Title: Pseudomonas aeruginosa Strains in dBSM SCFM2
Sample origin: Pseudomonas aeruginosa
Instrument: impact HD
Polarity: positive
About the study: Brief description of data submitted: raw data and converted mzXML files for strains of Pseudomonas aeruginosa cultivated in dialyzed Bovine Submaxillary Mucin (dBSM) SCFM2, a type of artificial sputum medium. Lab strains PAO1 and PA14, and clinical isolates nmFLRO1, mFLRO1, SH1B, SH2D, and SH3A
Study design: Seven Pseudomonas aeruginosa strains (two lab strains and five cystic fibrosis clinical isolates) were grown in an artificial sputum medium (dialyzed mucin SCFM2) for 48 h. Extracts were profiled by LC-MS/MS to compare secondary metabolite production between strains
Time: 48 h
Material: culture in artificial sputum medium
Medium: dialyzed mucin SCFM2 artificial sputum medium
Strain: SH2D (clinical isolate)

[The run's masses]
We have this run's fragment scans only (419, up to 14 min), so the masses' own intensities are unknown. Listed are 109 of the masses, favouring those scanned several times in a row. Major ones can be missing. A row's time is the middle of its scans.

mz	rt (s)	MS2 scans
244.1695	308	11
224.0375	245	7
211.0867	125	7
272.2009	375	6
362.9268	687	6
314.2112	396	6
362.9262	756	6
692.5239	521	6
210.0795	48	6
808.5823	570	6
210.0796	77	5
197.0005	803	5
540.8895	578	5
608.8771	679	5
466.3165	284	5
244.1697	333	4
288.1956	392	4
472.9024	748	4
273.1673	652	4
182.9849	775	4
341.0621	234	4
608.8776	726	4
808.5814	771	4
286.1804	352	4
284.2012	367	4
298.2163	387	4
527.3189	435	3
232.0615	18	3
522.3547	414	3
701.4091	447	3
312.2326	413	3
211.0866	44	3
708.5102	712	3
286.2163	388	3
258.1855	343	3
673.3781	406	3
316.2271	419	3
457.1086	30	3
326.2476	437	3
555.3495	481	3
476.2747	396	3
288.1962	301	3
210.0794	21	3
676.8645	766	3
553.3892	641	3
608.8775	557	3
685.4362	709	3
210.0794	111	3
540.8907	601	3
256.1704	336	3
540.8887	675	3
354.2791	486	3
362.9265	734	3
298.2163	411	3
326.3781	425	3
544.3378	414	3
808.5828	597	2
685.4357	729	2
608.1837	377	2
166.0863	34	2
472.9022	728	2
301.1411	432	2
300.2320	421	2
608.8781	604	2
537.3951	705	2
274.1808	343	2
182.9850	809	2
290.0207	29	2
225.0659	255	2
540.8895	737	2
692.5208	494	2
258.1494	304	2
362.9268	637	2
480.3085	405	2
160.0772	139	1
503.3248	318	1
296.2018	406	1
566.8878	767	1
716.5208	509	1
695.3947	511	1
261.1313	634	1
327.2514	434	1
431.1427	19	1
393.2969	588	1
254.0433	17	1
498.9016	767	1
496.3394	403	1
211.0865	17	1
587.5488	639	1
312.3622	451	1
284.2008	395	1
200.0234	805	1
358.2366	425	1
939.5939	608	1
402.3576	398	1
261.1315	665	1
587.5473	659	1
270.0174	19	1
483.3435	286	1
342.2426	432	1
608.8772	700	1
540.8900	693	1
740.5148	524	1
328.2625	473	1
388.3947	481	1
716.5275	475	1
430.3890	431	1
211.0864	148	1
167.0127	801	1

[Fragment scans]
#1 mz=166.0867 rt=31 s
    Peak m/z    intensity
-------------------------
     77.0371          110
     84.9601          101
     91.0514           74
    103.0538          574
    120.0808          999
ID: Best structure, with high confidence: Phenylalanine, NC(Cc1ccccc1)C(=O)O (C9H11NO2, [M+H]+). Estimated probability 0.93. Likely class: Carboxylic acids and derivatives.
Peak assignments: 120.0808: C8H10N+ phenylalanine immonium; 103.0538: C8H7+
Ranked candidates for C9H11NO2 [M+H]+: 0.93 Phenylalanine, NC(Cc1ccccc1)C(=O)O; 0.07 other

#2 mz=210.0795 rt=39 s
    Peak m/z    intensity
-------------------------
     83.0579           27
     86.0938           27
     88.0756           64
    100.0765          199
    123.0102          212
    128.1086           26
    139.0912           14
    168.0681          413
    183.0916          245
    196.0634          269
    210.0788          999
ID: Best structure, with high confidence: 3[N-Morpholino]propane sulfonic acid, O=S(=O)(O)CCCN1CCOCC1 (C7H15NO4S, [M+H]+). Estimated probability 0.98. Likely class: Oxazinanes.
Peak assignments: 210.0788: precursor; 196.0634: C6H14NO4S+; 168.0681: C5H14NO3S+; 123.0102: C3H7O3S+; 100.0765: C5H10NO+ methylene-morpholinium; 88.0756: C4H10NO+
Ranked candidates for C7H15NO4S [M+H]+: 0.98 3[N-Morpholino]propane sulfonic acid, O=S(=O)(O)CCCN1CCOCC1; 0.02 other

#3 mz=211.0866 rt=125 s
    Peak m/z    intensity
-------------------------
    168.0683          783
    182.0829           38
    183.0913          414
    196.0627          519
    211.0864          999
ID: [M+H]+ of C13H10N2O; best candidate, uncertain: Pyocyanin, C[n+]1c2ccccc2nc2c([O-])cccc21. Estimated probability 0.62. Likely class: Diazanaphthalenes.
Peak assignments: 211.0864: precursor; 196.0627: C12H8N2O+•; 183.0913: C12H11N2+; 168.0683: C11H8N2+•
Ranked candidates for C13H10N2O [M+H]+: 0.62 Pyocyanin, C[n+]1c2ccccc2nc2c([O-])cccc21; 0.38 other

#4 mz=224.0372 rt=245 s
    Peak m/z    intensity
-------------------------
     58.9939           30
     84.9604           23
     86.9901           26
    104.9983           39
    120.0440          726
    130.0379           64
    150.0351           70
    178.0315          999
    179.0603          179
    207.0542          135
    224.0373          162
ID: [M+H]+ of Dihydroaeruginoic acid (C10H9NO3S); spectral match. O=C(O)C1CSC(c2ccccc2O)=N1. Class: Carboxylic acids and derivatives.
Peak assignments: 224.0373: precursor; 178.0315: C9H8NOS+; 120.0440: C7H6NO+; 86.9901: C3H3OS+; 58.9939: C2H3S+

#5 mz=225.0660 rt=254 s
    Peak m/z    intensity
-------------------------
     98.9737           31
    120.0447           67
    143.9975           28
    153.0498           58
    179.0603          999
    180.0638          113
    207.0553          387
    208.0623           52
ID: [M+H]+ of phenazine-1-carboxylic acid (C13H8N2O2); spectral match. O=C(O)c1cccc2nc3ccccc3nc12 Isomers are not excluded.
Peak assignments: 207.0553: C13H7N2O+; 179.0603: C12H7N2+

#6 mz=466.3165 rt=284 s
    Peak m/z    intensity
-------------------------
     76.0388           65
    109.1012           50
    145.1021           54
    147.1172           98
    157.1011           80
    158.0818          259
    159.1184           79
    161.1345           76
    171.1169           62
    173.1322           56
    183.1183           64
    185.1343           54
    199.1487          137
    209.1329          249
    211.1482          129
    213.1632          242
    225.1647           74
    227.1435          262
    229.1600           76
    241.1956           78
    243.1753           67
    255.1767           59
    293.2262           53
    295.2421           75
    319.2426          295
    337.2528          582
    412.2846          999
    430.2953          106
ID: [M+H]+ of glycocholic acid (C26H43NO6); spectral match. CC(CCC(=O)NCC(=O)O)C1CCC2C3C(O)CC4CC(O)CCC4(C)C3CC(O)C12C.
Peak assignments: 430.2953: C26H40NO4+; 412.2846: C26H38NO3+; 337.2528: C24H33O+; 319.2426: C24H31+; 241.1956: C18H25+; 227.1435: C16H19O+; 213.1632: C16H21+; 211.1482: C16H19+; 209.1329: C16H17+; 199.1487: C15H19+; 173.1322: C13H17+; 171.1169: C13H15+; 158.0818: C7H12NO3+; 157.1011: C12H13+; 147.1172: C11H15+; 76.0388: C2H6NO2+

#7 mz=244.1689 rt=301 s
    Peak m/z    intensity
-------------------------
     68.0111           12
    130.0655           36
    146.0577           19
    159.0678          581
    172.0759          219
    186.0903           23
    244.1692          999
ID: Level 2: HHQ | C16H21NO | [M+H]+ | c1(=O)cc(CCCCCCC)[nH]c2ccccc12. Belongs to Organoheterocyclic compounds > Quinolines and derivatives.
Peak assignments: 244.1692: precursor; 186.0903: C12H12NO+; 172.0759: C11H10NO+; 159.0678: C10H9NO+•; 130.0655: C9H8N+

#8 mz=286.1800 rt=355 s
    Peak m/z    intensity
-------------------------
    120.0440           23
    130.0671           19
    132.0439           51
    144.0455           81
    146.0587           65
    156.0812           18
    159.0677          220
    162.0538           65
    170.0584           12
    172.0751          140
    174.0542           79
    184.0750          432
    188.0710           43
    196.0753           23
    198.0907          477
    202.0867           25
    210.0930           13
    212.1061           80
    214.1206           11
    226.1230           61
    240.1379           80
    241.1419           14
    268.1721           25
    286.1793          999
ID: C18H23NO2, [M+H]+: CCCCCC=CCc1c(C)c(O)c2ccccc2[n+]1[O-] or an isomer (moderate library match).
Peak assignments: 286.1793: precursor; 240.1379: C16H18NO+; 226.1230: C15H16NO+; 212.1061: C14H14NO+; 202.0867: C12H12NO2+; 198.0907: C13H12NO+; 188.0710: C11H10NO2+; 184.0750: C12H10NO+; 174.0542: C10H8NO2+; 172.0751: C11H10NO+; 162.0538: C9H8NO2+; 159.0677: C10H9NO+•; 156.0812: C11H10N+; 132.0439: C8H6NO+; 120.0440: C7H6NO+

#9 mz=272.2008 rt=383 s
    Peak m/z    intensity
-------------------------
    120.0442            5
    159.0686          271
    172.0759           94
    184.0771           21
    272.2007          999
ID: Ion C18H26NO+, likely [M+H]+ of C18H25NO; structure open.

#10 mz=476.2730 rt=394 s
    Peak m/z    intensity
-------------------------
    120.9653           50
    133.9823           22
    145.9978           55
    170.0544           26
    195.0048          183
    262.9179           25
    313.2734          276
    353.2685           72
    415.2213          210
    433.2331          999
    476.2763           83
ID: LPE 16:0, C21H44NO7P, [M+Na]+ (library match). The spectrum gives chain length, not branching or attachment site. Compound class: lysophosphatidylethanolamine.
Peak assignments: 476.2763: precursor; 433.2331: C19H39NaO7P+; 415.2213: C19H37NaO6P+; 313.2734: C19H37O3+; 145.9978: C2H6NNaO3P+

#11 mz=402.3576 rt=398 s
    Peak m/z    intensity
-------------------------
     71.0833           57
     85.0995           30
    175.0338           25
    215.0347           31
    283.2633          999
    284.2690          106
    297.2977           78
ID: Tentatively 2-hexadecanoyloxyethyl-bis(2-hydroxyethyl)-methylazanium, CCCCCCCCCCCCCCCC(=O)OCC[N+](C)(CCO)CCO or a related isomer (C23H48NO4, [M]+). Estimated probability 0.69.
Peak assignments: 283.2633: C18H35O2+

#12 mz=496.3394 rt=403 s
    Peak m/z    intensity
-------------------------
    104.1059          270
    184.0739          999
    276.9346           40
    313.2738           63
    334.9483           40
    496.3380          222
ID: [M+H]+ of LPC 16:0, C24H50NO7P (rule-based lipid annotation).
Peak assignments: 496.3380: precursor; 313.2738: C19H37O3+; 184.0739: C5H15NO4P+; 104.1059: C5H14NO+

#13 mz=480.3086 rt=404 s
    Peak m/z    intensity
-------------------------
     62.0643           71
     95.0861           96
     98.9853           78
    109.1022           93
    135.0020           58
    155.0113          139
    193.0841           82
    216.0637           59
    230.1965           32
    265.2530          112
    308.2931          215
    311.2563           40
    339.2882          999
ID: lysophosphatidylethanolamine; LPE 18:1; C23H46NO7P; [M+H]+. Double-bond position and branching are not determined.
Peak assignments: 339.2882: C21H39O3+; 311.2563: C19H35O3+; 308.2931: C20H38NO+; 265.2530: C18H33O+; 216.0637: C5H15NO6P+; 95.0861: C7H11+

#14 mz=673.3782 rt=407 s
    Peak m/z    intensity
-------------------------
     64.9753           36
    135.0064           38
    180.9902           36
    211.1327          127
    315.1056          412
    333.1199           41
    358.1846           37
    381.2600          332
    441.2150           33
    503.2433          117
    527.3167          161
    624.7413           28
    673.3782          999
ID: Tentatively Rha-Rha-C10-C10, CCCCCCCC(CC(=O)O)OC(=O)CC(CCCCCCC)OC1OC(C)C(O)C(O)C1OC1OC(C)C(O)C(O)C1O or a related isomer (C32H58O13, [M+Na]+). Estimated probability 0.64. Likely class: Fatty Acyls.
Peak assignments: 673.3782: precursor; 527.3167: C26H48NaO9+; 503.2433: C22H40NaO11+; 381.2600: C20H38NaO5+; 211.1327: C12H19O3+

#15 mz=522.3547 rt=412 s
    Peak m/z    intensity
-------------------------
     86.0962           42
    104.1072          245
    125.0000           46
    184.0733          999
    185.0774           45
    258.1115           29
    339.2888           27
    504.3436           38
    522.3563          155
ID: Fragments are those of a lysophosphatidylcholine. Mass fits LPC 18:1, C26H52NO7P, as [M+H]+.
Peak assignments: 522.3563: precursor; 184.0733: C5H15NO4P+; 125.0000: C2H6O4P+; 104.1072: C5H14NO+; 86.0962: C5H12N+

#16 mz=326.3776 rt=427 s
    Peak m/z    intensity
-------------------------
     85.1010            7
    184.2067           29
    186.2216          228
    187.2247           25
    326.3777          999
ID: Didecyl-dimethylammonium, CCCCCCCCCC[N+](C)(C)CCCCCCCCCC or a close isomer (C22H48N, [M]+). Estimated probability 0.96.
Peak assignments: 326.3777: precursor; 186.2216: C12H28N+

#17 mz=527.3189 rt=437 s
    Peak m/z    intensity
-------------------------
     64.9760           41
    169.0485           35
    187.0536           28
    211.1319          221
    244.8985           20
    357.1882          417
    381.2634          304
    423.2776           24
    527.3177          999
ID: [M+Na]+ of C26H48O9; probably Rha-C10-C10, CCCCCCCC(CC(=O)O)OC(=O)CC(CCCCCCC)OC1OC(C)C(O)C(O)C1O or a near isomer. Estimated probability 0.79. Likely class: Fatty Acyls.
Peak assignments: 527.3177: precursor; 381.2634: C22H37O5+; 357.1882: C16H30NaO7+; 211.1319: C12H19O3+; 169.0485: C8H9O4+

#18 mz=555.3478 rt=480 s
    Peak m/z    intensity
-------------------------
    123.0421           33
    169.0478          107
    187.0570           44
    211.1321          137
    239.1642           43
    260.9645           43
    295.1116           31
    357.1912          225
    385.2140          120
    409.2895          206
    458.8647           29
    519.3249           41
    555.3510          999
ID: Tentatively CCCCCCCCCC(CC(=O)O)OC(=O)CC(CCCCCCC)OC1OC(C)C(O)C(O)C1O or a related isomer (C28H52O9, [M+Na]+). Estimated probability 0.52. Likely class: Fatty Acyls.
Peak assignments: 555.3510: precursor; 357.1912: C18H29O7+; 239.1642: C14H23O3+; 211.1321: C12H19O3+; 187.0570: C6H12NaO5+; 169.0478: C6H10NaO4+; 123.0421: C5H8NaO2+
Ranked candidates for C28H52O9 [M+Na]+: 0.40 CCCCCCCCCC(CC(=O)O)OC(=O)CC(CCCCCCC)OC1OC(C)C(O)C(O)C1O; 0.15 CCCCCCCCCC(CC(=O)OC(CCCCCCC)CC(=O)O)OC1OC(C)C(O)C(O)C1O; 0.45 other

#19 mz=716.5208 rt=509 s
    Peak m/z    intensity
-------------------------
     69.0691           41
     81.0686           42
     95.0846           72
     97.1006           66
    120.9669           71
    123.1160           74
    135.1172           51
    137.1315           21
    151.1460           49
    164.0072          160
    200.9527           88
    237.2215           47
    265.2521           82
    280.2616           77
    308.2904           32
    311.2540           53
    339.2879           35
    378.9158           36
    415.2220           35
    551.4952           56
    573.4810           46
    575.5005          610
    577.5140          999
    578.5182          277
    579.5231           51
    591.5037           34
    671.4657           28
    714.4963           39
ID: Level 3: PE 34:2 | C39H74NO8P | [M+H]+.
Peak assignments: 575.5005: C37H67O4+; 265.2521: C18H33O+; 237.2215: C16H29O+; 135.1172: C10H15+; 123.1160: C9H15+; 97.1006: C7H13+; 95.0846: C7H11+; 69.0691: C5H9+

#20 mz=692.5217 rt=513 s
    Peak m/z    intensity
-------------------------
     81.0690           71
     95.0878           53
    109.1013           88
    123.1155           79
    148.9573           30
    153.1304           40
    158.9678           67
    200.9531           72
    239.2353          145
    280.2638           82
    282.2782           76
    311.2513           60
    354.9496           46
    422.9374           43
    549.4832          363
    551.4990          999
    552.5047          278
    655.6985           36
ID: Level 3: PE 32:0 | C37H74NO8P | [M+H]+.
Peak assignments: 282.2782: C18H36NO+; 280.2638: C18H34NO+; 158.9678: CH4O7P+; 109.1013: C8H13+; 81.0690: C6H9+

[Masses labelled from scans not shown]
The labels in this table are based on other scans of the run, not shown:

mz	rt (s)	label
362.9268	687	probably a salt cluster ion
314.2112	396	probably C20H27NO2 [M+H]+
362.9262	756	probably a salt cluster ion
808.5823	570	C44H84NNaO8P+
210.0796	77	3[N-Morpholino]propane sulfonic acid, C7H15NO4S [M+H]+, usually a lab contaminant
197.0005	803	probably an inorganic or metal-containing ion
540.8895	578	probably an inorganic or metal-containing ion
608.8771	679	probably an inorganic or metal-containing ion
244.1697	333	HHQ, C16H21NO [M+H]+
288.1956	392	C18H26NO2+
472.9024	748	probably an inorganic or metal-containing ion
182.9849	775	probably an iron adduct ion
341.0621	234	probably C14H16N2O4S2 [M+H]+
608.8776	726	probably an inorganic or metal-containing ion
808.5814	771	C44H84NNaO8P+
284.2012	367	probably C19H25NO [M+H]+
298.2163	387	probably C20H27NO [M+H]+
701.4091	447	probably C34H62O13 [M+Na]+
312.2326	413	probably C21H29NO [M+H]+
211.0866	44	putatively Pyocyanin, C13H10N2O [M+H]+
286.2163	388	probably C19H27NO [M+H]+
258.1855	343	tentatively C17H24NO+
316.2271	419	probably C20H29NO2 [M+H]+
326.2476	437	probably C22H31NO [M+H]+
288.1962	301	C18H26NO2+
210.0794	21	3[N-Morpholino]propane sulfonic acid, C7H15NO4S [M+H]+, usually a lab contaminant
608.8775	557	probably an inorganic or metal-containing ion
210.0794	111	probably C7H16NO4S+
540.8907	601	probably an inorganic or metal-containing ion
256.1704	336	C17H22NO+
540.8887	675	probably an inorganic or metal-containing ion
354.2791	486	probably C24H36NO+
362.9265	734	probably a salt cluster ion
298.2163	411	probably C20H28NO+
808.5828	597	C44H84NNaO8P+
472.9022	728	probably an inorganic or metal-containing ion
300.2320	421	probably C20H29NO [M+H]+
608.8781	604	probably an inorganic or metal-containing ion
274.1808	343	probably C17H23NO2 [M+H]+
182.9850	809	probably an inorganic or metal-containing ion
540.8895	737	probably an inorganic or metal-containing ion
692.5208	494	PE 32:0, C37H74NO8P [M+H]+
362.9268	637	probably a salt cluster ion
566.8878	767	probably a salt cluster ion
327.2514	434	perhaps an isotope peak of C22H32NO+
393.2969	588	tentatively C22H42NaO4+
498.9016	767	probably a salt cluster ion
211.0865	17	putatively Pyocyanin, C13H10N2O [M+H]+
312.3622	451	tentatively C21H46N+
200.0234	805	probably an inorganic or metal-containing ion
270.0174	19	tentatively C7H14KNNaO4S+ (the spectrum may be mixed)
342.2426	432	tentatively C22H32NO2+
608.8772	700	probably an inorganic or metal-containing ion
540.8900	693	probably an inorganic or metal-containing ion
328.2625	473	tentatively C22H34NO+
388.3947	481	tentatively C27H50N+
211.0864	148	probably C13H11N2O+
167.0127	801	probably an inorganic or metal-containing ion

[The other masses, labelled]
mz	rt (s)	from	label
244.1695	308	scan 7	putatively HHQ, C16H21NO [M+H]+
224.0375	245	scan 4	putatively Dihydroaeruginoic acid, C10H9NO3S [M+H]+
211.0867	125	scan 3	tentatively Pyocyanin, C13H10N2O [M+H]+
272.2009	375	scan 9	probably C18H25NO [M+H]+
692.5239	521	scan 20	PE 32:0, C37H74NO8P [M+H]+
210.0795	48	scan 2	3[N-Morpholino]propane sulfonic acid, C7H15NO4S [M+H]+, usually a lab contaminant
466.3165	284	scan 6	putatively glycocholic acid, C26H43NO6 [M+H]+
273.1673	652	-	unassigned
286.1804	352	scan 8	tentatively CCCCCC=CCc1c(C)c(O)c2ccccc2[n+]1[O-] or an isomer, C18H23NO2 [M+H]+
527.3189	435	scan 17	likely Rha-C10-C10 or an isomer, C26H48O9 [M+Na]+
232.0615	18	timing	probably [M+Na]+ of the molecule that gives 210.0794 (3[N-Morpholino]propane sulfonic acid), usually a lab contaminant
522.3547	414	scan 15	LPC 18:1, C26H52NO7P [M+H]+
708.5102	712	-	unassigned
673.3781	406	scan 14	tentatively Rha-Rha-C10-C10 or an isomer, C32H58O13 [M+Na]+
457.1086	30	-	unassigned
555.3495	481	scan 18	tentatively CCCCCCCCCC(CC(=O)O)OC(=O)CC(CCCCCCC)OC1OC(C)C(O)C(O)C1O or an isomer, C28H52O9 [M+Na]+
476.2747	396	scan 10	putatively LPE 16:0, C21H44NO7P [M+Na]+
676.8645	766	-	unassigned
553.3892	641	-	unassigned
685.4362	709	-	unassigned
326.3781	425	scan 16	Didecyl-dimethylammonium or an isomer, C22H48N [M]+, usually a lab contaminant
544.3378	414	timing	probably [M+Na]+ of the molecule that gives 522.3547 (LPC 18:1)
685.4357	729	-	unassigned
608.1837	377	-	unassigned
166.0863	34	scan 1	Phenylalanine, C9H11NO2 [M+H]+
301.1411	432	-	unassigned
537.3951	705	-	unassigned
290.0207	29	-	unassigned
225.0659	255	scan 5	putatively phenazine-1-carboxylic acid, C13H8N2O2 [M+H]+
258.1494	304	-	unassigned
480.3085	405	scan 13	LPE 18:1, C23H46NO7P [M+H]+
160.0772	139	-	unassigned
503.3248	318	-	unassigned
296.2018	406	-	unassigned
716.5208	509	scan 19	PE 34:2, C39H74NO8P [M+H]+
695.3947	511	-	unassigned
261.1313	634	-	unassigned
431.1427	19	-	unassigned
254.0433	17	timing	probably [M+2Na-H]+ of the molecule that gives 210.0794 (3[N-Morpholino]propane sulfonic acid), usually a lab contaminant
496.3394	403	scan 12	LPC 16:0, C24H50NO7P [M+H]+
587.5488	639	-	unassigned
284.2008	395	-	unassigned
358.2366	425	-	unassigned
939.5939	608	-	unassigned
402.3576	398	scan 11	tentatively 2-hexadecanoyloxyethyl-bis(2-hydroxyethyl)-methylazanium or an isomer, C23H48NO4 [M]+, usually a lab contaminant
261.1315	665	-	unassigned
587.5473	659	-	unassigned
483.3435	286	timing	probably [M+NH4]+ of the molecule that gives 466.3165 (putatively glycocholic acid)
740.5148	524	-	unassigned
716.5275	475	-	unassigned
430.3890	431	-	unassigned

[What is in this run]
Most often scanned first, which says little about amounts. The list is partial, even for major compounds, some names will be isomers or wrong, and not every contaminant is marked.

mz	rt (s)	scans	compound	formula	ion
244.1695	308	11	putatively HHQ	C16H21NO	[M+H]+
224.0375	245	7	putatively Dihydroaeruginoic acid	C10H9NO3S	[M+H]+
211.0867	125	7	tentatively Pyocyanin	C13H10N2O	[M+H]+
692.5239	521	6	PE 32:0	C37H74NO8P	[M+H]+
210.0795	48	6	3[N-Morpholino]propane sulfonic acid, usually a lab contaminant	C7H15NO4S	[M+H]+
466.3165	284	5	putatively glycocholic acid	C26H43NO6	[M+H]+
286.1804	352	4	tentatively CCCCCC=CCc1c(C)c(O)c2ccccc2[n+]1[O-] or an isomer	C18H23NO2	[M+H]+
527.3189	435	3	likely Rha-C10-C10 or an isomer	C26H48O9	[M+Na]+
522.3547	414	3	LPC 18:1	C26H52NO7P	[M+H]+
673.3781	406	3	tentatively Rha-Rha-C10-C10 or an isomer	C32H58O13	[M+Na]+
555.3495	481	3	tentatively CCCCCCCCCC(CC(=O)O)OC(=O)CC(CCCCCCC)OC1OC(C)C(O)C(O)C1O or an isomer	C28H52O9	[M+Na]+
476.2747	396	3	putatively LPE 16:0	C21H44NO7P	[M+Na]+
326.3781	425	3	Didecyl-dimethylammonium or an isomer, usually a lab contaminant	C22H48N	[M]+
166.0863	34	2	Phenylalanine	C9H11NO2	[M+H]+
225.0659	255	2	putatively phenazine-1-carboxylic acid	C13H8N2O2	[M+H]+
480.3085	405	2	LPE 18:1	C23H46NO7P	[M+H]+
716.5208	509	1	PE 34:2	C39H74NO8P	[M+H]+
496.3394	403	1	LPC 16:0	C24H50NO7P	[M+H]+
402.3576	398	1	tentatively 2-hexadecanoyloxyethyl-bis(2-hydroxyethyl)-methylazanium or an isomer, usually a lab contaminant	C23H48NO4	[M]+